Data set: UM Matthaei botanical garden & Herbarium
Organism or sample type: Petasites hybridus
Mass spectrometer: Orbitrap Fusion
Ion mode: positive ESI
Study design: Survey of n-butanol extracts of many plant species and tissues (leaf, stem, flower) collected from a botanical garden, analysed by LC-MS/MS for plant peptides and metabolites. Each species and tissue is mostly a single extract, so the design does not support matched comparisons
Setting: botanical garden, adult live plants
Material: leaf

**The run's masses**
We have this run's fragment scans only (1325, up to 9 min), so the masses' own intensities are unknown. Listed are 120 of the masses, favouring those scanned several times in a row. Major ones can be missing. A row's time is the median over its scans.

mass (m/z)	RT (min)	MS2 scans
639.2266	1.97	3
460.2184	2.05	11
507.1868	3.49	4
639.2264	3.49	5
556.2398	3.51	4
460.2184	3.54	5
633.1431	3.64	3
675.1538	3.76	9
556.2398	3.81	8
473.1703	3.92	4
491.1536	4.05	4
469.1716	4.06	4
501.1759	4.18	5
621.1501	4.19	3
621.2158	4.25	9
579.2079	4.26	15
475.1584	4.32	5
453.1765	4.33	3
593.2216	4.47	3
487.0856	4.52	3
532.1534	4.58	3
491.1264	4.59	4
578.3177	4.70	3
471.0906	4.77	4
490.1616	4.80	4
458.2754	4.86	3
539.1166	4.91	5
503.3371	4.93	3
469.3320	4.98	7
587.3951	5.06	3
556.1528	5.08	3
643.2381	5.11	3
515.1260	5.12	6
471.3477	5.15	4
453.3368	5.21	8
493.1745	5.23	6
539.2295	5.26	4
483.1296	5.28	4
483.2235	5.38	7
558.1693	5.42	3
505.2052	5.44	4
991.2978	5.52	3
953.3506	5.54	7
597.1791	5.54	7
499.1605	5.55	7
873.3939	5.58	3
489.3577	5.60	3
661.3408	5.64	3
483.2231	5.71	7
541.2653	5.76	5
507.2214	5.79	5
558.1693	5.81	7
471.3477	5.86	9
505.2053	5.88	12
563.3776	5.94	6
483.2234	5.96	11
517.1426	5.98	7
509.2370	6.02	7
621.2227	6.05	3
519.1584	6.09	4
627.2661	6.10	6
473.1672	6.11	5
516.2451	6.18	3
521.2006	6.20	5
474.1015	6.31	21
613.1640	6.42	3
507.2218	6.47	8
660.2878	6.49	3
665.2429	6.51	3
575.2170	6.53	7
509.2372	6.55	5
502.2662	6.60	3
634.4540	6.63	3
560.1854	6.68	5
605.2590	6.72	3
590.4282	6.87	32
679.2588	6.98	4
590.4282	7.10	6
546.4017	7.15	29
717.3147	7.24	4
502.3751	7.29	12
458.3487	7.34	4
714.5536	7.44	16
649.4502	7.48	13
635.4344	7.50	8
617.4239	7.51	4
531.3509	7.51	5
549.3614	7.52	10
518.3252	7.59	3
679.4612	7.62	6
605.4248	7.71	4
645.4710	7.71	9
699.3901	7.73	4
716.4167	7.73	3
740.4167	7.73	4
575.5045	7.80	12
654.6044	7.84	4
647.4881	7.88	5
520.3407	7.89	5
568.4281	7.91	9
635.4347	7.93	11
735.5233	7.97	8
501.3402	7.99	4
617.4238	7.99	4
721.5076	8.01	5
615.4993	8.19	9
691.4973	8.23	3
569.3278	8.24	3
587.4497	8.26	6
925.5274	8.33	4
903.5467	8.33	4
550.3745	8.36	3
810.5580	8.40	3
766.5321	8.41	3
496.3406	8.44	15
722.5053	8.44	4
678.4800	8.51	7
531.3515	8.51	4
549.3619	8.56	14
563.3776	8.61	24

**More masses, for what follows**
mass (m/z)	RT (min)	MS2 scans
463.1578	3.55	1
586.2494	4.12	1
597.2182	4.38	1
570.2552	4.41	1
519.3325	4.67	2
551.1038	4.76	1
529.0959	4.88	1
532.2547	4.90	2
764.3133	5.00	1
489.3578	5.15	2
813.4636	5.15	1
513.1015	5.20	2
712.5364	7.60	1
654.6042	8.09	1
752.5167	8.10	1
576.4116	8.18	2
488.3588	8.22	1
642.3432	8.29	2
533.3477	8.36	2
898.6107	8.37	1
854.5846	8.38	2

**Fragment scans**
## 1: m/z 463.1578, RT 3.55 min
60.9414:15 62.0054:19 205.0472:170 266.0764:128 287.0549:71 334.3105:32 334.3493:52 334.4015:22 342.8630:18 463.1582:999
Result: [M+Na]+ of C21H28O10; best candidate, uncertain: COc1cc(C(O)C(CO)Oc2c(OC)cc(C(O)C(O)CO)cc2OC)ccc1O. A better scan would help confirm this. (p = 0.55).
Ranked candidates for C21H28O10 [M+Na]+:
- COc1cc(C(O)C(CO)Oc2c(OC)cc(C(O)C(O)CO)cc2OC)ccc1O: 55%
- something else: 45%
Peak assignments:
- m/z 205.0472 C9H10NaO4+
- m/z 266.0764 C11H15NaO6+•
- m/z 463.1582 C21H28NaO10+ (precursor)

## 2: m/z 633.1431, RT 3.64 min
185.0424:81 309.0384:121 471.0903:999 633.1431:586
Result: Likely kaempferol 3,7-di-O-glucoside, O=c1c(OC2OC(CO)C(O)C(O)C2O)c(-c2ccc(O)cc2)oc2cc(OC3OC(CO)C(O)C(O)C3O)cc(O)c12 or a close isomer (C27H30O16, [M+Na]+). (p = 0.76). Class: Flavonoids.
Ranked candidates for C27H30O16 [M+Na]+:
- kaempferol 3,7-di-O-glucoside, O=c1c(OC2OC(CO)C(O)C(O)C2O)c(-c2ccc(O)cc2)oc2cc(OC3OC(CO)C(O)C(O)C3O)cc(O)c12: 15%
- Cyanidin-3,5-di-O-glucoside, [O-]c1cc(-c2[o+]c3cc(O)cc(OC4OC(CO)C(O)C(O)C4O)c3cc2OC2OC(CO)C(O)C(O)C2O)ccc1O: 10%
- something else: 75%
Peak assignments:
- m/z 185.0424 C6H10NaO5+
- m/z 309.0384 C15H10NaO6+
- m/z 471.0903 C21H20NaO11+ loss of C6H10O5
- m/z 633.1431 C27H30NaO16+ (precursor)

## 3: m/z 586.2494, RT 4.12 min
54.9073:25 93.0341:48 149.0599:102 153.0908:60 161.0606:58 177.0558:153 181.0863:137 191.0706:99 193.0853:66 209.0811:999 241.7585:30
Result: Tentatively Citrusin B, COc1cc(C(O)C(CO)Oc2c(OC)cc(C=CCO)cc2OC)ccc1OC1OC(CO)C(O)C(O)C1O or a related isomer (C27H36O13, [M+NH4]+). (p = 0.52).
Ranked candidates for C27H36O13 [M+NH4]+:
- Citrusin B, COc1cc(C(O)C(CO)Oc2c(OC)cc(C=CCO)cc2OC)ccc1OC1OC(CO)C(O)C(O)C1O: 30%
- Guaiacylglycerol beta-sinapyl ether 7-O-glucoside, COc1cc(C(OC2OC(CO)C(O)C(O)C2O)C(CO)Oc2c(OC)cc(C=CCO)cc2OC)ccc1O: 11%
- COc1cc(C(O)C(CO)Oc2c(OC)cc(C=CCOC3OC(CO)C(O)C(O)C3O)cc2OC)ccc1O: 3%
- something else: 56%
Peak assignments:
- m/z 93.0341 C6H5O+
- m/z 149.0599 C9H9O2+
- m/z 153.0908 C9H13O2+
- m/z 161.0606 C10H9O2+
- m/z 177.0558 C10H9O3+
- m/z 181.0863 C10H13O3+
- m/z 191.0706 C11H11O3+
- m/z 209.0811 C11H13O4+

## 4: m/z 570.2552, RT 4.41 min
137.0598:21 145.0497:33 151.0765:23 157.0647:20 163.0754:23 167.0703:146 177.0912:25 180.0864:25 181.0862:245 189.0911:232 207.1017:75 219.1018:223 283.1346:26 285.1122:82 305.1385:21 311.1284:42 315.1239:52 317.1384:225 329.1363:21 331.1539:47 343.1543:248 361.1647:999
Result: Tentatively COc1cc(C2Oc3c(OC)cc(CCCO)cc3C2COC2OC(CO)C(O)C(O)C2O)cc(OC)c1O or a related isomer (C27H36O12, [M+NH4]+). (p = 0.52). Class: 2-arylbenzofuran flavonoids.
Peak assignments:
- m/z 167.0703 C9H11O3+
- m/z 181.0862 C10H13O3+
- m/z 189.0911 C12H13O2+
- m/z 207.1017 C12H15O3+
- m/z 219.1018 C13H15O3+
- m/z 285.1122 C17H17O4+
- m/z 311.1284 C19H19O4+
- m/z 315.1239 C18H19O5+
- m/z 317.1384 C18H21O5+
- m/z 331.1539 C19H23O5+
- m/z 343.1543 C20H23O5+
- m/z 361.1647 C20H25O6+

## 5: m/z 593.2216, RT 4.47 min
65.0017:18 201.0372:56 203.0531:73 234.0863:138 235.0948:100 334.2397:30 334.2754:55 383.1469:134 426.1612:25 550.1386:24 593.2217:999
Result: Tentatively Rourinoside, COc1cc(C(OC2OC(CO)C(O)C(O)C2O)C(CO)Oc2c(OC)cc(CCCO)cc2OC)ccc1O or a related isomer (C27H38O13, [M+Na]+). (p = 0.52). Class: Lignan glycosides.
Ranked candidates for C27H38O13 [M+Na]+:
- Rourinoside, COc1cc(C(OC2OC(CO)C(O)C(O)C2O)C(CO)Oc2c(OC)cc(CCCO)cc2OC)ccc1O: 42%
- something else: 58%
Peak assignments:
- m/z 65.0017 C4HO+
- m/z 201.0372 C6H10NaO6+
- m/z 203.0531 C6H12NaO6+
- m/z 234.0863 C11H15NaO4+•
- m/z 235.0948 C11H16NaO4+
- m/z 383.1469 C20H24NaO6+
- m/z 593.2217 C27H38NaO13+ (precursor)

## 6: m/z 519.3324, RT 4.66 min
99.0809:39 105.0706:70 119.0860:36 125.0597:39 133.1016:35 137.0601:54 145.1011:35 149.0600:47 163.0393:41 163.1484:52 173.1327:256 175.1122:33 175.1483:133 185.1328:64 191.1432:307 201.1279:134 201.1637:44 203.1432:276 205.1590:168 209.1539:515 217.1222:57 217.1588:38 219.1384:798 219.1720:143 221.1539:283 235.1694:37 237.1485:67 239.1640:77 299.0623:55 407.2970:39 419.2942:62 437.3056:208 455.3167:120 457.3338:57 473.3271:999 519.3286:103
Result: Tentatively CC1(C)CCC2(C(=O)O)CCC3(C)C(=CCC4C5(C)CC(O)C(O)C(C)(C(=O)O)C5CCC43C)C2C1O or a related isomer (C30H46O7, [M+H]+). (p = 0.56).
Peak assignments:
- m/z 105.0706 C8H9+
- m/z 137.0601 C8H9O2+
- m/z 149.0600 C9H9O2+
- m/z 163.0393 C9H7O3+
- m/z 163.1484 C12H19+
- m/z 173.1327 C13H17+
- m/z 175.1483 C13H19+
- m/z 185.1328 C14H17+
- m/z 191.1432 C13H19O+
- m/z 201.1279 C14H17O+
- m/z 201.1637 C15H21+
- m/z 203.1432 C14H19O+
- m/z 205.1590 C14H21O+
- m/z 209.1539 C13H21O2+
- m/z 217.1222 C14H17O2+
- m/z 219.1384 C14H19O2+
- m/z 221.1539 C14H21O2+
- m/z 237.1485 C14H21O3+
- m/z 239.1640 C14H23O3+
- m/z 419.2942 C29H39O2+
- m/z 437.3056 C29H41O3+
- m/z 455.3167 C29H43O4+ loss of CH2O2 + H2O
- m/z 457.3338 C29H45O4+ loss of CH2O3
- m/z 473.3271 C29H45O5+ loss of CH2O2
- m/z 519.3286 C30H47O7+ (precursor)

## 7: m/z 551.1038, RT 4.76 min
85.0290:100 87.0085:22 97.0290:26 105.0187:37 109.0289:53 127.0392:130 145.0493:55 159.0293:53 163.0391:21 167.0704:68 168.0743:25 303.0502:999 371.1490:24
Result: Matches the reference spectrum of Quercetin 3-O-malonylglucoside. Formula C24H22O15, ion [M+H]+, structure O=C(O)CC(=O)OCC1OC(Oc2c(-c3ccc(O)c(O)c3)oc3cc(O)cc(O)c3c2=O)C(O)C(O)C1O. Stereochemistry is not determined. (Phenylpropanoids and polyketides / Flavonoids).
Peak assignments:
- m/z 85.0290 C4H5O2+
- m/z 87.0085 C3H3O3+
- m/z 97.0290 C5H5O2+
- m/z 105.0187 C3H5O4+
- m/z 109.0289 C6H5O2+
- m/z 127.0392 C6H7O3+
- m/z 145.0493 C6H9O4+
- m/z 159.0293 C6H7O5+
- m/z 303.0502 C15H11O7+

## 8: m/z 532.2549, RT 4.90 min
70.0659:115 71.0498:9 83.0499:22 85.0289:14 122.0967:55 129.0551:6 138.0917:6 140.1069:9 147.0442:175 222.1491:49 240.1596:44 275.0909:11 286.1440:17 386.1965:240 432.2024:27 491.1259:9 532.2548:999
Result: Tentatively CC=C(C)C(=O)OC1CN2CCCC2C1COC(=O)C=Cc1ccc(OC2OC(C)C(O)C(O)C2O)cc1 or a related isomer (C28H37NO9, [M+H]+). (p = 0.56).
Peak assignments:
- m/z 70.0659 C4H8N+
- m/z 83.0499 C5H7O+
- m/z 85.0289 C4H5O2+
- m/z 122.0967 C8H12N+
- m/z 147.0442 C9H7O2+
- m/z 222.1491 C13H20NO2+
- m/z 240.1596 C13H22NO3+
- m/z 275.0909 C15H15O5+
- m/z 286.1440 C17H20NO3+
- m/z 386.1965 C22H28NO5+ loss of C6H10O4
- m/z 432.2024 C23H30NO7+ loss of C5H8O2
- m/z 532.2548 C28H38NO9+ (precursor)

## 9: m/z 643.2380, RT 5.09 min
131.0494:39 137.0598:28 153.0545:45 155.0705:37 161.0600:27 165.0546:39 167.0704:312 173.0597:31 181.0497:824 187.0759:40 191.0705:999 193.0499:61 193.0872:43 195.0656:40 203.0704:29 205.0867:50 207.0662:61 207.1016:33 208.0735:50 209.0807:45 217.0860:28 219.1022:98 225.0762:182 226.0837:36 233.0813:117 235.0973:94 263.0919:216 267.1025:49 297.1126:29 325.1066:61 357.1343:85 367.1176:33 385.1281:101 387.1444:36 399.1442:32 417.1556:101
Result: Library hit: HDPP-syringaresinol; C33H38O13; [M+H]+; COc1cc(C(=O)C(CO)Oc2c(OC)cc(C3OCC4C(c5cc(OC)c(O)c(OC)c5)OCC34)cc2OC)cc(OC)c1O.
Peak assignments:
- m/z 131.0494 C9H7O+
- m/z 153.0545 C8H9O3+
- m/z 155.0705 C8H11O3+
- m/z 161.0600 C10H9O2+
- m/z 165.0546 C9H9O3+
- m/z 167.0704 C9H11O3+
- m/z 173.0597 C11H9O2+
- m/z 181.0497 C9H9O4+
- m/z 187.0759 C12H11O2+
- m/z 191.0705 C11H11O3+
- m/z 193.0499 C10H9O4+
- m/z 193.0872 C11H13O3+
- m/z 195.0656 C10H11O4+
- m/z 205.0867 C12H13O3+
- m/z 207.0662 C11H11O4+
- m/z 207.1016 C12H15O3+
- m/z 209.0807 C11H13O4+
- m/z 217.0860 C13H13O3+
- m/z 219.1022 C13H15O3+
- m/z 225.0762 C11H13O5+
- m/z 233.0813 C13H13O4+
- m/z 235.0973 C13H15O4+
- m/z 263.0919 C14H15O5+
- m/z 267.1025 C17H15O3+
- m/z 297.1126 C18H17O4+
- m/z 325.1066 C19H17O5+
- m/z 357.1343 C20H21O6+
- m/z 367.1176 C21H19O6+
- m/z 385.1281 C21H21O7+
- m/z 399.1442 C22H23O7+
- m/z 417.1556 C22H25O8+

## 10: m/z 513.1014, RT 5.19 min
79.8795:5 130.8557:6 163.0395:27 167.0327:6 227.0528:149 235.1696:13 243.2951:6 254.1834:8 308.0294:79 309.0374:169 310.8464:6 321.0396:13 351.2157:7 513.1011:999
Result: Likely kaempferol-O-acetylhexoside, CC(=O)OCC1OC(Oc2c(-c3ccc(O)cc3)oc3cc(O)cc(O)c3c2=O)C(O)C(O)C1O or a close isomer (C23H22O12, [M+Na]+). (p = 0.84). Class: Flavonoids.
Ranked candidates for C23H22O12 [M+Na]+:
- kaempferol-O-acetylhexoside, CC(=O)OCC1OC(Oc2c(-c3ccc(O)cc3)oc3cc(O)cc(O)c3c2=O)C(O)C(O)C1O: 40%
- CC(=O)C(O)C1OC(Oc2c(-c3ccc(O)cc3)oc3cc(O)cc(O)c3c2=O)C(O)C(O)C1O: 3%
- something else: 57%
Peak assignments:
- m/z 163.0395 C9H7O3+
- m/z 227.0528 C8H12NaO6+
- m/z 308.0294 C15H9NaO6+•
- m/z 309.0374 C15H10NaO6+
- m/z 513.1011 C23H22NaO12+ (precursor)

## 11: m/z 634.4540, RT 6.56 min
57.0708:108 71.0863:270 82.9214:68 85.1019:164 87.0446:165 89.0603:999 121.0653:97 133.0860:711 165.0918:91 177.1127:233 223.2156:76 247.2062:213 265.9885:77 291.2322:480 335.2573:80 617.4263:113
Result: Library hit: Nonoxynol-9; C33H60O10; [M+NH4]+; CCCCCCCCCc1ccc(OCCOCCOCCOCCOCCOCCOCCOCCOCCO)cc1. Compound class: Benzenoids / Phenol ethers.
Peak assignments:
- m/z 57.0708 C4H9+
- m/z 71.0863 C5H11+
- m/z 85.1019 C6H13+
- m/z 87.0446 C4H7O2+
- m/z 89.0603 C4H9O2+
- m/z 121.0653 C8H9O+
- m/z 133.0860 C6H13O3+
- m/z 165.0918 C10H13O2+
- m/z 177.1127 C8H17O4+
- m/z 247.2062 C17H27O+
- m/z 291.2322 C19H31O2+
- m/z 617.4263 C33H61O10+ loss of NH3

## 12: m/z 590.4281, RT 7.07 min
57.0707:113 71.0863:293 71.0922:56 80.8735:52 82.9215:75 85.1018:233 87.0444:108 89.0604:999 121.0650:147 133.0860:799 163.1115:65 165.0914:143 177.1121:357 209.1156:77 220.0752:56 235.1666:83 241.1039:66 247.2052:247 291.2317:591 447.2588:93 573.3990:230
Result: Tentatively CCCCCCCCCc1ccc(OCCOCCOCCOCCOCCOCCOCCOCCO)cc1 or a related isomer (C31H56O9, [M+NH4]+). (p = 0.53). Class: Phenol ethers.
Ranked candidates for C31H56O9 [M+NH4]+:
- CCCCCCCCCc1ccc(OCCOCCOCCOCCOCCOCCOCCOCCO)cc1: 42%
- CCCCCCC(C)(C)c1ccc(OCCOCCOCCOCCOCCOCCOCCOCCO)cc1: 7%
- CCC(C)CCC(CC)c1ccc(OCCOCCOCCOCCOCCOCCOCCOCCO)cc1: 3%
- something else: 48%
Peak assignments:
- m/z 57.0707 C4H9+
- m/z 71.0863 C5H11+
- m/z 85.1018 C6H13+
- m/z 87.0444 C4H7O2+
- m/z 121.0650 C8H9O+
- m/z 163.1115 C11H15O+
- m/z 165.0914 C10H13O2+
- m/z 220.0752 C15H10NO+
- m/z 247.2052 C17H27O+
- m/z 291.2317 C19H31O2+
- m/z 447.2588 C22H39O9+ loss of C9H21N
- m/z 573.3990 C31H57O9+ loss of NH3

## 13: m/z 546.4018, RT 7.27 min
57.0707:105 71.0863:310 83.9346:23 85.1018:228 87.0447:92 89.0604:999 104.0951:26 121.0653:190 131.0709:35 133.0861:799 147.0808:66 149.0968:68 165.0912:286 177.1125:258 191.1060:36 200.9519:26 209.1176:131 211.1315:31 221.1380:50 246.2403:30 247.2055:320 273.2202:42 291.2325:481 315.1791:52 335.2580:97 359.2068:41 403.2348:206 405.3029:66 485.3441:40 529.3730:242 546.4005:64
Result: Tentatively CCCCCCCCCc1ccc(OCCOCCOCCOCCOCCOCCOCCO)cc1 or a related isomer (C29H52O8, [M+NH4]+). (p = 0.52). Class: Benzene and substituted derivatives.
Ranked candidates for C29H52O8 [M+NH4]+:
- CCCCCCCCCc1ccc(OCCOCCOCCOCCOCCOCCOCCO)cc1: 22%
- CCCCCCC(C)(C)c1ccc(OCCOCCOCCOCCOCCOCCOCCO)cc1: 18%
- something else: 60%
Peak assignments:
- m/z 57.0707 C4H9+
- m/z 71.0863 C5H11+
- m/z 85.1018 C6H13+
- m/z 87.0447 C4H7O2+
- m/z 121.0653 C8H9O+
- m/z 147.0808 C10H11O+
- m/z 149.0968 C10H13O+
- m/z 165.0912 C10H13O2+
- m/z 209.1176 C12H17O3+
- m/z 247.2055 C17H27O+
- m/z 291.2325 C19H31O2+
- m/z 359.2068 C18H31O7+ loss of C11H25NO
- m/z 403.2348 C20H35O8+ loss of C9H21N
- m/z 529.3730 C29H53O8+ loss of NH3
- m/z 546.4005 C29H56NO8+ (precursor)

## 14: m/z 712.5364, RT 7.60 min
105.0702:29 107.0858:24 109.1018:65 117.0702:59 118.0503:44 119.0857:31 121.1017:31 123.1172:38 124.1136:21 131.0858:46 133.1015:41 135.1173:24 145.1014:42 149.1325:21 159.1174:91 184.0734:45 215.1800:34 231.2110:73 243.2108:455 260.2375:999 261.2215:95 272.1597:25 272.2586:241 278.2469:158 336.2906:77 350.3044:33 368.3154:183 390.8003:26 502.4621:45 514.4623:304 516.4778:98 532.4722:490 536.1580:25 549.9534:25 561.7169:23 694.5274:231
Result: Tentatively the lipid HexCer 34:3;O3 (C40H73NO9, [M+H]+). (p = 0.92).
Peak assignments:
- m/z 109.1018 C8H13+
- m/z 117.0702 C9H9+
- m/z 118.0503 C4H8NO3+
- m/z 131.0858 C10H11+
- m/z 133.1015 C10H13+
- m/z 145.1014 C11H13+
- m/z 159.1174 C12H15+
- m/z 231.2110 C17H27+
- m/z 243.2108 C18H27+
- m/z 260.2375 C18H30N+
- m/z 261.2215 C18H29O+
- m/z 272.2586 C16H34NO2+
- m/z 336.2906 C21H38NO2+
- m/z 368.3154 C22H42NO3+
- m/z 502.4621 C33H60NO2+
- m/z 514.4623 C34H60NO2+ loss of C6H14O7
- m/z 516.4778 C34H62NO2+ loss of C6H12O7
- m/z 532.4722 C34H62NO3+ loss of C6H12O6
- m/z 694.5274 C40H72NO8+ loss of H2O

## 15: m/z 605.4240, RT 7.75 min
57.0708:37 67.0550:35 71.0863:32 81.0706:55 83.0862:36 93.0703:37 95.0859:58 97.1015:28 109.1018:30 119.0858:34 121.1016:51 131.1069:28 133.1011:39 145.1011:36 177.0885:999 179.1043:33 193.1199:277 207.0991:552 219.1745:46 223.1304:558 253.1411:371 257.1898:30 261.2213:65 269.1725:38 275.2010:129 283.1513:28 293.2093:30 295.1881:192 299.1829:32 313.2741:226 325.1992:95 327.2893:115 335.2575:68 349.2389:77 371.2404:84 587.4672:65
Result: Likely Polidocanol, CCCCCCCCCCCCOCCOCCOCCOCCOCCOCCOCCOCCOCCO or a close isomer (C30H62O10, [M+Na]+). Another ion of the same compound would help confirm this. (p = 0.75).
Peak assignments:
- m/z 81.0706 C6H9+
- m/z 95.0859 C7H11+
- m/z 121.1016 C9H13+
- m/z 219.1745 C15H23O+
- m/z 261.2213 C18H29O+
- m/z 275.2010 C18H27O2+
- m/z 313.2741 C19H37O3+
- m/z 327.2893 C20H39O3+
- m/z 371.2404 C18H36NaO6+

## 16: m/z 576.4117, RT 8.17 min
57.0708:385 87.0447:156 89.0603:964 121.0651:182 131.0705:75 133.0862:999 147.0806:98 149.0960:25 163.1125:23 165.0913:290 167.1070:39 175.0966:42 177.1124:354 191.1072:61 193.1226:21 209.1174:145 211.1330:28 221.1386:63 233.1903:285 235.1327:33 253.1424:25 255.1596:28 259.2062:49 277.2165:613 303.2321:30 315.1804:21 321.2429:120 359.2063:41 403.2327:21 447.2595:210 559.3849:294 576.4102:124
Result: [M+NH4]+ of C30H54O9; best candidate, uncertain: Anapoe-X-114, CC(C)(C)CC(C)(C)c1ccc(OCCOCCOCCOCCOCCOCCOCCOCCO)cc1. (p = 0.54).
Ranked candidates for C30H54O9 [M+NH4]+:
- Anapoe-X-114, CC(C)(C)CC(C)(C)c1ccc(OCCOCCOCCOCCOCCOCCOCCOCCO)cc1: 54%
- CCCCCCCCc1ccc(OCCOCCOCCOCCOCCOCCOCCOCCO)cc1: 11%
- something else: 35%
Peak assignments:
- m/z 57.0708 C4H9+
- m/z 87.0447 C4H7O2+
- m/z 89.0603 C4H9O2+
- m/z 121.0651 C8H9O+
- m/z 131.0705 C6H11O3+
- m/z 133.0862 C6H13O3+
- m/z 147.0806 C10H11O+
- m/z 165.0913 C10H13O2+
- m/z 175.0966 C8H15O4+
- m/z 177.1124 C8H17O4+
- m/z 191.1072 C12H15O2+
- m/z 209.1174 C12H17O3+
- m/z 221.1386 C10H21O5+
- m/z 233.1903 C16H25O+
- m/z 259.2062 C18H27O+
- m/z 277.2165 C18H29O2+
- m/z 359.2063 C18H31O7+
- m/z 447.2595 C22H39O9+ loss of C8H19N
- m/z 559.3849 C30H55O9+ loss of NH3
- m/z 576.4102 C30H58NO9+ (precursor)

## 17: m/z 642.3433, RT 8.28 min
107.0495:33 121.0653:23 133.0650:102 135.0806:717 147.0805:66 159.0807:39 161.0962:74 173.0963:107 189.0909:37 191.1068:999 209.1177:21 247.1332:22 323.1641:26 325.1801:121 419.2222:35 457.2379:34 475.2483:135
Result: [M+NH4]+ of C39H44O7, probably CC(C)(c1ccc(OCC(O)COc2ccc(C(C)(C)c3ccc(OCC4CO4)cc3)cc2)cc1)c1ccc(OCC2CO2)cc1. (p = 0.70). Class: Benzene and substituted derivatives.
Ranked candidates for C39H44O7 [M+NH4]+:
- CC(C)(c1ccc(OCC(O)COc2ccc(C(C)(C)c3ccc(OCC4CO4)cc3)cc2)cc1)c1ccc(OCC2CO2)cc1: 70%
- something else: 30%
Peak assignments:
- m/z 133.0650 C9H9O+
- m/z 135.0806 C9H11O+
- m/z 147.0805 C10H11O+
- m/z 161.0962 C11H13O+
- m/z 173.0963 C12H13O+
- m/z 191.1068 C12H15O2+
- m/z 325.1801 C21H25O3+
- m/z 475.2483 C30H35O5+ loss of C9H13NO2

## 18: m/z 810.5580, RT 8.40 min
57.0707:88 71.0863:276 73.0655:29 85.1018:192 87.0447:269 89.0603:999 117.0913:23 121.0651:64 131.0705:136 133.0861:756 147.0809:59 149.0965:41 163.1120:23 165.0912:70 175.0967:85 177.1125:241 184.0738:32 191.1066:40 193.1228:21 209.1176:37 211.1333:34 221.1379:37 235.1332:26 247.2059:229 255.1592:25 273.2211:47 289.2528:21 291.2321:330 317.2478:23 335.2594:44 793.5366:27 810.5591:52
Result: Tentatively CCCCCCCCCc1ccc(OCCOCCOCCOCCOCCOCCOCCOCCOCCOCCOCCOCCOCCO)cc1 or a related isomer (C41H76O14, [M+NH4]+). (p = 0.52).
Ranked candidates for C41H76O14 [M+NH4]+:
- CCCCCCCCCc1ccc(OCCOCCOCCOCCOCCOCCOCCOCCOCCOCCOCCOCCOCCO)cc1: 23%
- CCCCCCC(C)(C)c1ccc(OCCOCCOCCOCCOCCOCCOCCOCCOCCOCCOCCOCCOCCO)cc1: 5%
- CCC(C)CCC(CC)c1ccc(OCCOCCOCCOCCOCCOCCOCCOCCOCCOCCOCCOCCOCCO)cc1: 5%
- CCCCCC(C)(CC)c1ccc(OCCOCCOCCOCCOCCOCCOCCOCCOCCOCCOCCOCCOCCO)cc1: 3%
- something else: 64%
Peak assignments:
- m/z 57.0707 C4H9+
- m/z 71.0863 C5H11+
- m/z 85.1018 C6H13+
- m/z 87.0447 C4H7O2+
- m/z 89.0603 C4H9O2+
- m/z 121.0651 C8H9O+
- m/z 131.0705 C6H11O3+
- m/z 133.0861 C6H13O3+
- m/z 147.0809 C10H11O+
- m/z 149.0965 C10H13O+
- m/z 165.0912 C10H13O2+
- m/z 175.0967 C8H15O4+
- m/z 177.1125 C8H17O4+
- m/z 191.1066 C12H15O2+
- m/z 247.2059 C17H27O+
- m/z 273.2211 C19H29O+
- m/z 291.2321 C19H31O2+
- m/z 335.2594 C21H35O3+
- m/z 810.5591 C41H80NO14+ (precursor)

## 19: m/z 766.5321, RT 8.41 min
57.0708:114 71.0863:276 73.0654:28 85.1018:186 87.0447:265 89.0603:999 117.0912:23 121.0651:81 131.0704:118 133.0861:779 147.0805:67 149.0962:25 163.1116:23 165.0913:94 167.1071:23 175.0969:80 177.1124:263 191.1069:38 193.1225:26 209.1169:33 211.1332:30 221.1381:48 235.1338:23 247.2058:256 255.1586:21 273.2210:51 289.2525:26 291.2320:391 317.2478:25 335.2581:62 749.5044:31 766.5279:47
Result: Tentatively CCCCCCCCCc1ccc(OCCOCCOCCOCCOCCOCCOCCOCCOCCOCCOCCOCCO)cc1 or a related isomer (C39H72O13, [M+NH4]+). (p = 0.52).
Ranked candidates for C39H72O13 [M+NH4]+:
- CCCCCCCCCc1ccc(OCCOCCOCCOCCOCCOCCOCCOCCOCCOCCOCCOCCO)cc1: 33%
- CCCCCCC(C)(C)c1ccc(OCCOCCOCCOCCOCCOCCOCCOCCOCCOCCOCCOCCO)cc1: 4%
- something else: 63%
Peak assignments:
- m/z 57.0708 C4H9+
- m/z 71.0863 C5H11+
- m/z 85.1018 C6H13+
- m/z 87.0447 C4H7O2+
- m/z 89.0603 C4H9O2+
- m/z 121.0651 C8H9O+
- m/z 131.0704 C6H11O3+
- m/z 133.0861 C6H13O3+
- m/z 147.0805 C10H11O+
- m/z 165.0913 C10H13O2+
- m/z 175.0969 C8H15O4+
- m/z 177.1124 C8H17O4+
- m/z 221.1381 C10H21O5+
- m/z 247.2058 C17H27O+
- m/z 273.2210 C19H29O+
- m/z 291.2320 C19H31O2+
- m/z 335.2581 C21H35O3+
- m/z 766.5279 C39H76NO13+ (precursor)

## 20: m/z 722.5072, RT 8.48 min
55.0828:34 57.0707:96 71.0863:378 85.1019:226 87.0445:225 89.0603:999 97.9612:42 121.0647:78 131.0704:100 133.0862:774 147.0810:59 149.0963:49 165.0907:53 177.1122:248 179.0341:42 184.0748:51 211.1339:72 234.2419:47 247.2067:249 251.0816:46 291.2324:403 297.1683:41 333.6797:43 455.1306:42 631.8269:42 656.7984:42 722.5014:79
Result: Tentatively CCCCCCCCCc1ccc(OCCOCCOCCOCCOCCOCCOCCOCCOCCOCCOCCO)cc1 or a related isomer (C37H68O12, [M+NH4]+). (p = 0.52). Class: Phenol ethers.
Ranked candidates for C37H68O12 [M+NH4]+:
- CCCCCCCCCc1ccc(OCCOCCOCCOCCOCCOCCOCCOCCOCCOCCOCCO)cc1: 37%
- CCCCCCC(C)(C)c1ccc(OCCOCCOCCOCCOCCOCCOCCOCCOCCOCCOCCO)cc1: 11%
- CCC(C)CCC(CC)c1ccc(OCCOCCOCCOCCOCCOCCOCCOCCOCCOCCOCCO)cc1: 6%
- something else: 46%
Peak assignments:
- m/z 57.0707 C4H9+
- m/z 71.0863 C5H11+
- m/z 85.1019 C6H13+
- m/z 87.0445 C4H7O2+
- m/z 89.0603 C4H9O2+
- m/z 121.0647 C8H9O+
- m/z 131.0704 C6H11O3+
- m/z 133.0862 C6H13O3+
- m/z 147.0810 C10H11O+
- m/z 149.0963 C10H13O+
- m/z 165.0907 C10H13O2+
- m/z 177.1122 C8H17O4+
- m/z 179.0341 C9H7O4+
- m/z 211.1339 C12H19O3+
- m/z 247.2067 C17H27O+
- m/z 291.2324 C19H31O2+
- m/z 722.5014 C37H72NO12+ (precursor)

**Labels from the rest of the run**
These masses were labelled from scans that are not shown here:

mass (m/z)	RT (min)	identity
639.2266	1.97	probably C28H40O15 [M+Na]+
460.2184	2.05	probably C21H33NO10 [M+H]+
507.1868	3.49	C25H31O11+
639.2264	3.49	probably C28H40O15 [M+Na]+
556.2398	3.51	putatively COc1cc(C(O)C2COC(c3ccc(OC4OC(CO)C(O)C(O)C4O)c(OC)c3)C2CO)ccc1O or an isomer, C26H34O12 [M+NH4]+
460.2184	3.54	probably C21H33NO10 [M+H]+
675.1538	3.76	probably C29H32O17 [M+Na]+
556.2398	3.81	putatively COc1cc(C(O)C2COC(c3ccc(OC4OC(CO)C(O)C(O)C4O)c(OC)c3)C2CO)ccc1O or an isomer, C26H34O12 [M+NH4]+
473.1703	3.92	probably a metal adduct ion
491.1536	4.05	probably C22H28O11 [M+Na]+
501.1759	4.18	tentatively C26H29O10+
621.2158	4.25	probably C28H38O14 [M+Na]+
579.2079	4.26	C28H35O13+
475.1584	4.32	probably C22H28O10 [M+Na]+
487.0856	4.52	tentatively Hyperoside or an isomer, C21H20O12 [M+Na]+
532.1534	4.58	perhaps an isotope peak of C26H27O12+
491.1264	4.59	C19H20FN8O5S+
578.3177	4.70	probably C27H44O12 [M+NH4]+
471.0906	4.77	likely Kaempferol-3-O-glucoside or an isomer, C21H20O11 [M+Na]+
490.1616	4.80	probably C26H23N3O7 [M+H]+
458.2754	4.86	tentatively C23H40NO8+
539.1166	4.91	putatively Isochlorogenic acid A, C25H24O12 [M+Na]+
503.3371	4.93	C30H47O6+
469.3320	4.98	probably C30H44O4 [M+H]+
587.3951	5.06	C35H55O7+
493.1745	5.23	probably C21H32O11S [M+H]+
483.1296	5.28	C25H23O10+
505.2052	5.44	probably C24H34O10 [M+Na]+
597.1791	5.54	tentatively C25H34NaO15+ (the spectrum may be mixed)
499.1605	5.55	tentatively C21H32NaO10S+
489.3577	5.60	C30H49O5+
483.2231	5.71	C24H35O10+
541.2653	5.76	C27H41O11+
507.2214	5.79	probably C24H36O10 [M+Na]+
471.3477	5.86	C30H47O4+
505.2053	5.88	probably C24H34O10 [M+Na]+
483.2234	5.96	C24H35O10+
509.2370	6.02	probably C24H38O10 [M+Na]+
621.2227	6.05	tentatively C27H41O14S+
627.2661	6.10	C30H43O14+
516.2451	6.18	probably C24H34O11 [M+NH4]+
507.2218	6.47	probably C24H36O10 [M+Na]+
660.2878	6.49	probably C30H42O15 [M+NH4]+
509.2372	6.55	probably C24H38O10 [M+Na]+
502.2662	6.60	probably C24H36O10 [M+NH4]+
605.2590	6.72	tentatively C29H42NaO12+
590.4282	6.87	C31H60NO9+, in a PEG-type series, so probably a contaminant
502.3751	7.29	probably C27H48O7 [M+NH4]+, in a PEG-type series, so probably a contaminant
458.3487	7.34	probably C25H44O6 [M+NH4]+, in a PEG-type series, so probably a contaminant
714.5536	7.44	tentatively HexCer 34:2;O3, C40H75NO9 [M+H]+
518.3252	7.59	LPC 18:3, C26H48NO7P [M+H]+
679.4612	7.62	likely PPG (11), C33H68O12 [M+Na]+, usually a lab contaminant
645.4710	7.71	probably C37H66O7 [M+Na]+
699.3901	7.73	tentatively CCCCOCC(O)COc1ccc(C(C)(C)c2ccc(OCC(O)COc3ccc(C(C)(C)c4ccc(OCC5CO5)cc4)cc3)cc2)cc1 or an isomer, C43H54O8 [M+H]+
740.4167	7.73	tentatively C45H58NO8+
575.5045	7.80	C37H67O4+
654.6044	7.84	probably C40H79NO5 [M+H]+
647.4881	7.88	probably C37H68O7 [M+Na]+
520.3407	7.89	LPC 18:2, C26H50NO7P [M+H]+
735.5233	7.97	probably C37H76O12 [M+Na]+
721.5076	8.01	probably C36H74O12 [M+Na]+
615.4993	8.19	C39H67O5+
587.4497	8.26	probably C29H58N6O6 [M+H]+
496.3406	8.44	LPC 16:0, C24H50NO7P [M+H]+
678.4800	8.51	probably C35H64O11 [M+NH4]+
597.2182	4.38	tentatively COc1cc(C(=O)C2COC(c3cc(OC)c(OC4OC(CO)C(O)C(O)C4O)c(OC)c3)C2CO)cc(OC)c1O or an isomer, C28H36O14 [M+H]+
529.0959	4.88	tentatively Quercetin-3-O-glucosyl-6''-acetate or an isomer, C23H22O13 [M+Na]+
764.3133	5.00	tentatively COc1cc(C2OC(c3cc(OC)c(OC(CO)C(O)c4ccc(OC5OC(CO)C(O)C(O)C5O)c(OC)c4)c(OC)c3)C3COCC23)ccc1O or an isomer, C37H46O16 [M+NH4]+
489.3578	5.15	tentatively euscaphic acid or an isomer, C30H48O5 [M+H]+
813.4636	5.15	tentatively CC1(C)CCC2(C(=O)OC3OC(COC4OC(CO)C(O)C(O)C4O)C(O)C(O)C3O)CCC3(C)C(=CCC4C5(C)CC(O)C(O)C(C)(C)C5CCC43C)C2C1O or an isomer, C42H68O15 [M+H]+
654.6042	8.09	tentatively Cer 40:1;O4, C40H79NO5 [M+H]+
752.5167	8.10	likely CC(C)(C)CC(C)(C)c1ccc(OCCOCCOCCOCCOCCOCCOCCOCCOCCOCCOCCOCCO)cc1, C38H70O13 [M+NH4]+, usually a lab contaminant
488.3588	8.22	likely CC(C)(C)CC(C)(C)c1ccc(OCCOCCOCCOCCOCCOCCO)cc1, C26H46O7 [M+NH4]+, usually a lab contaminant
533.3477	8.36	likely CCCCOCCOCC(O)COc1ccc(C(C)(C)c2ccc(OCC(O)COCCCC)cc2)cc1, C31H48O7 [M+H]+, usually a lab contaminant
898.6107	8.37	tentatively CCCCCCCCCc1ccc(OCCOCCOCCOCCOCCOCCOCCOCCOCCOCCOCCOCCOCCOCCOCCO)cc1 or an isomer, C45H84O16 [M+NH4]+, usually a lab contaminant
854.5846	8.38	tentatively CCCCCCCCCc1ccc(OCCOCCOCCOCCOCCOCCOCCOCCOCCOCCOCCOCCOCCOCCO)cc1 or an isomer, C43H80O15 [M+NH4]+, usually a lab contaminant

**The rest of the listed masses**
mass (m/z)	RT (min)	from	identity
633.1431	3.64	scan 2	likely kaempferol 3,7-di-O-glucoside or an isomer, C27H30O16 [M+Na]+
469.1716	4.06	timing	probably [M+H]+ of the molecule that gives 491.1536 (C22H28O11)
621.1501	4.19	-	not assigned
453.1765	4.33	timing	probably [M+H]+ of the molecule that gives 475.1584 (C22H28O10)
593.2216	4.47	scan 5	tentatively Rourinoside or an isomer, C27H38O13 [M+Na]+
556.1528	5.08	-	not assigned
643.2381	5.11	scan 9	putatively HDPP-syringaresinol, C33H38O13 [M+H]+
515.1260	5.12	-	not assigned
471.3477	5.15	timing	probably [M+H-H2O]+ of the molecule that gives 489.3578 (tentatively euscaphic acid or an isomer)
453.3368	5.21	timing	probably [M+H-2H2O]+ of the molecule that gives 489.3578 (tentatively euscaphic acid or an isomer)
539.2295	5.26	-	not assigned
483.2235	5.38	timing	probably [M+H]+ of the molecule that gives 505.2052 (C24H34O10)
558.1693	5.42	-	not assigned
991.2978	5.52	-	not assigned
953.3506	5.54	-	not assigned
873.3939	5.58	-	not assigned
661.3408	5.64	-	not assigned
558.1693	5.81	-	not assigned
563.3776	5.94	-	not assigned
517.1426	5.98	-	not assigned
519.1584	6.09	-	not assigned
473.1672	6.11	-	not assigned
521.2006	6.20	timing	probably [M+Na]+ of the molecule that gives 516.2451 (C24H34O11)
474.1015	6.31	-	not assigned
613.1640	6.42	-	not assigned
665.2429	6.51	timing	probably [M+Na]+ of the molecule that gives 660.2878 (C30H42O15)
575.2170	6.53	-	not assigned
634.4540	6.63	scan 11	putatively Nonoxynol-9, C33H60O10 [M+NH4]+, usually a lab contaminant
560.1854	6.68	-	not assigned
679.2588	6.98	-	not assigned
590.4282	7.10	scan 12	tentatively CCCCCCCCCc1ccc(OCCOCCOCCOCCOCCOCCOCCOCCO)cc1 or an isomer, C31H56O9 [M+NH4]+, usually a lab contaminant
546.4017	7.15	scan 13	tentatively CCCCCCCCCc1ccc(OCCOCCOCCOCCOCCOCCOCCO)cc1 or an isomer, C29H52O8 [M+NH4]+, usually a lab contaminant
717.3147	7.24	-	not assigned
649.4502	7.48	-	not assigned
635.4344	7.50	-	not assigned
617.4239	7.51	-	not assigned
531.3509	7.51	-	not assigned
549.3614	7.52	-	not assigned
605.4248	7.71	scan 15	likely Polidocanol or an isomer, C30H62O10 [M+Na]+, usually a lab contaminant
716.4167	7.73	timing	probably [M+NH4]+ of the molecule that gives 699.3901 (C43H54O8)
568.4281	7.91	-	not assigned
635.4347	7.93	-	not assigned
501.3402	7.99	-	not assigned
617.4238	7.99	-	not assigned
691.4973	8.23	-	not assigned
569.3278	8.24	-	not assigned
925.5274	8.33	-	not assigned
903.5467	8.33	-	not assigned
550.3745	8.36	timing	probably [M+NH4]+ of the molecule that gives 533.3477 (C31H48O7), usually a lab contaminant
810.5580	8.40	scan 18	tentatively CCCCCCCCCc1ccc(OCCOCCOCCOCCOCCOCCOCCOCCOCCOCCOCCOCCOCCO)cc1 or an isomer, C41H76O14 [M+NH4]+, usually a lab contaminant
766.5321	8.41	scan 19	tentatively CCCCCCCCCc1ccc(OCCOCCOCCOCCOCCOCCOCCOCCOCCOCCOCCOCCO)cc1 or an isomer, C39H72O13 [M+NH4]+, usually a lab contaminant
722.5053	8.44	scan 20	tentatively CCCCCCCCCc1ccc(OCCOCCOCCOCCOCCOCCOCCOCCOCCOCCOCCO)cc1 or an isomer, C37H68O12 [M+NH4]+, usually a lab contaminant
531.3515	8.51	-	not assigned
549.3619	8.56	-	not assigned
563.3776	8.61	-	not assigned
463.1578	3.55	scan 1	tentatively COc1cc(C(O)C(CO)Oc2c(OC)cc(C(O)C(O)CO)cc2OC)ccc1O, C21H28O10 [M+Na]+
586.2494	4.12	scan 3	tentatively Citrusin B or an isomer, C27H36O13 [M+NH4]+
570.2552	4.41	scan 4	tentatively COc1cc(C2Oc3c(OC)cc(CCCO)cc3C2COC2OC(CO)C(O)C(O)C2O)cc(OC)c1O or an isomer, C27H36O12 [M+NH4]+
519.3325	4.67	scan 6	tentatively CC1(C)CCC2(C(=O)O)CCC3(C)C(=CCC4C5(C)CC(O)C(O)C(C)(C(=O)O)C5CCC43C)C2C1O or an isomer, C30H46O7 [M+H]+
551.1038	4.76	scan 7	putatively Quercetin 3-O-malonylglucoside or an isomer, C24H22O15 [M+H]+
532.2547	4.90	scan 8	tentatively CC=C(C)C(=O)OC1CN2CCCC2C1COC(=O)C=Cc1ccc(OC2OC(C)C(O)C(O)C2O)cc1 or an isomer, C28H37NO9 [M+H]+
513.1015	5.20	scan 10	likely kaempferol-O-acetylhexoside or an isomer, C23H22O12 [M+Na]+
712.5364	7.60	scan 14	tentatively HexCer 34:3;O3, C40H73NO9 [M+H]+
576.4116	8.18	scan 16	tentatively Anapoe-X-114, C30H54O9 [M+NH4]+, usually a lab contaminant
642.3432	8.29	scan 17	likely CC(C)(c1ccc(OCC(O)COc2ccc(C(C)(C)c3ccc(OCC4CO4)cc3)cc2)cc1)c1ccc(OCC2CO2)cc1, C39H44O7 [M+NH4]+, usually a lab contaminant

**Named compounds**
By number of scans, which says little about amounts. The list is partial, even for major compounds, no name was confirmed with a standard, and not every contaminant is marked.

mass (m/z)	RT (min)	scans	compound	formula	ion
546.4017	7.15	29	tentatively CCCCCCCCCc1ccc(OCCOCCOCCOCCOCCOCCOCCO)cc1 or an isomer, usually a lab contaminant	C29H52O8	[M+NH4]+
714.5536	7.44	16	tentatively HexCer 34:2;O3	C40H75NO9	[M+H]+
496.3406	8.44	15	LPC 16:0	C24H50NO7P	[M+H]+
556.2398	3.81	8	putatively COc1cc(C(O)C2COC(c3ccc(OC4OC(CO)C(O)C(O)C4O)c(OC)c3)C2CO)ccc1O or an isomer	C26H34O12	[M+NH4]+
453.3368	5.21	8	tentatively euscaphic acid or an isomer	C30H48O5	probably [M+H-2H2O]+
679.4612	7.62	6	likely PPG (11), usually a lab contaminant	C33H68O12	[M+Na]+
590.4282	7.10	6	tentatively CCCCCCCCCc1ccc(OCCOCCOCCOCCOCCOCCOCCOCCO)cc1 or an isomer, usually a lab contaminant	C31H56O9	[M+NH4]+
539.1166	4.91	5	putatively Isochlorogenic acid A	C25H24O12	[M+Na]+
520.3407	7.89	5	LPC 18:2	C26H50NO7P	[M+H]+
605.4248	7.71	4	likely Polidocanol or an isomer, usually a lab contaminant	C30H62O10	[M+Na]+
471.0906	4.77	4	likely Kaempferol-3-O-glucoside or an isomer	C21H20O11	[M+Na]+
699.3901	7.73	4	tentatively CCCCOCC(O)COc1ccc(C(C)(C)c2ccc(OCC(O)COc3ccc(C(C)(C)c4ccc(OCC5CO5)cc4)cc3)cc2)cc1 or an isomer	C43H54O8	[M+H]+
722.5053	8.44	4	tentatively CCCCCCCCCc1ccc(OCCOCCOCCOCCOCCOCCOCCOCCOCCOCCOCCO)cc1 or an isomer, usually a lab contaminant	C37H68O12	[M+NH4]+
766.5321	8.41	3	tentatively CCCCCCCCCc1ccc(OCCOCCOCCOCCOCCOCCOCCOCCOCCOCCOCCOCCO)cc1 or an isomer, usually a lab contaminant	C39H72O13	[M+NH4]+
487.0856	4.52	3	tentatively Hyperoside or an isomer	C21H20O12	[M+Na]+
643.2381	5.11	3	putatively HDPP-syringaresinol	C33H38O13	[M+H]+
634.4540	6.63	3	putatively Nonoxynol-9, usually a lab contaminant	C33H60O10	[M+NH4]+
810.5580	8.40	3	tentatively CCCCCCCCCc1ccc(OCCOCCOCCOCCOCCOCCOCCOCCOCCOCCOCCOCCOCCO)cc1 or an isomer, usually a lab contaminant	C41H76O14	[M+NH4]+
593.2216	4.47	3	tentatively Rourinoside or an isomer	C27H38O13	[M+Na]+
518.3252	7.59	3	LPC 18:3	C26H48NO7P	[M+H]+
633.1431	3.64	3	likely kaempferol 3,7-di-O-glucoside or an isomer	C27H30O16	[M+Na]+
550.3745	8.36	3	likely CCCCOCCOCC(O)COc1ccc(C(C)(C)c2ccc(OCC(O)COCCCC)cc2)cc1, usually a lab contaminant	C31H48O7	probably [M+NH4]+
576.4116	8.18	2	tentatively Anapoe-X-114, usually a lab contaminant	C30H54O9	[M+NH4]+
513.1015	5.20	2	likely kaempferol-O-acetylhexoside or an isomer	C23H22O12	[M+Na]+
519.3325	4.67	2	tentatively CC1(C)CCC2(C(=O)O)CCC3(C)C(=CCC4C5(C)CC(O)C(O)C(C)(C(=O)O)C5CCC43C)C2C1O or an isomer	C30H46O7	[M+H]+
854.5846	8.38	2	tentatively CCCCCCCCCc1ccc(OCCOCCOCCOCCOCCOCCOCCOCCOCCOCCOCCOCCOCCOCCO)cc1 or an isomer, usually a lab contaminant	C43H80O15	[M+NH4]+
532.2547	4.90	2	tentatively CC=C(C)C(=O)OC1CN2CCCC2C1COC(=O)C=Cc1ccc(OC2OC(C)C(O)C(O)C2O)cc1 or an isomer	C28H37NO9	[M+H]+
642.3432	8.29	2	likely CC(C)(c1ccc(OCC(O)COc2ccc(C(C)(C)c3ccc(OCC4CO4)cc3)cc2)cc1)c1ccc(OCC2CO2)cc1, usually a lab contaminant	C39H44O7	[M+NH4]+
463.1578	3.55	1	tentatively COc1cc(C(O)C(CO)Oc2c(OC)cc(C(O)C(O)CO)cc2OC)ccc1O	C21H28O10	[M+Na]+
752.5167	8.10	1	likely CC(C)(C)CC(C)(C)c1ccc(OCCOCCOCCOCCOCCOCCOCCOCCOCCOCCOCCOCCO)cc1, usually a lab contaminant	C38H70O13	[M+NH4]+
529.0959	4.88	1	tentatively Quercetin-3-O-glucosyl-6''-acetate or an isomer	C23H22O13	[M+Na]+
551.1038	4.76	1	putatively Quercetin 3-O-malonylglucoside or an isomer	C24H22O15	[M+H]+
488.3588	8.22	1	likely CC(C)(C)CC(C)(C)c1ccc(OCCOCCOCCOCCOCCOCCO)cc1, usually a lab contaminant	C26H46O7	[M+NH4]+
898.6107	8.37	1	tentatively CCCCCCCCCc1ccc(OCCOCCOCCOCCOCCOCCOCCOCCOCCOCCOCCOCCOCCOCCOCCO)cc1 or an isomer, usually a lab contaminant	C45H84O16	[M+NH4]+
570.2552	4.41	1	tentatively COc1cc(C2Oc3c(OC)cc(CCCO)cc3C2COC2OC(CO)C(O)C(O)C2O)cc(OC)c1O or an isomer	C27H36O12	[M+NH4]+
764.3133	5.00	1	tentatively COc1cc(C2OC(c3cc(OC)c(OC(CO)C(O)c4ccc(OC5OC(CO)C(O)C(O)C5O)c(OC)c4)c(OC)c3)C3COCC23)ccc1O or an isomer	C37H46O16	[M+NH4]+
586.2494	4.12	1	tentatively Citrusin B or an isomer	C27H36O13	[M+NH4]+
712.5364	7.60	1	tentatively HexCer 34:3;O3	C40H73NO9	[M+H]+
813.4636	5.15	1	tentatively CC1(C)CCC2(C(=O)OC3OC(COC4OC(CO)C(O)C(O)C4O)C(O)C(O)C3O)CCC3(C)C(=CCC4C5(C)CC(O)C(O)C(C)(C)C5CCC43C)C2C1O or an isomer	C42H68O15	[M+H]+
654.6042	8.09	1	tentatively Cer 40:1;O4	C40H79NO5	[M+H]+
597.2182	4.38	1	tentatively COc1cc(C(=O)C2COC(c3cc(OC)c(OC4OC(CO)C(O)C(O)C4O)c(OC)c3)C2CO)cc(OC)c1O or an isomer	C28H36O14	[M+H]+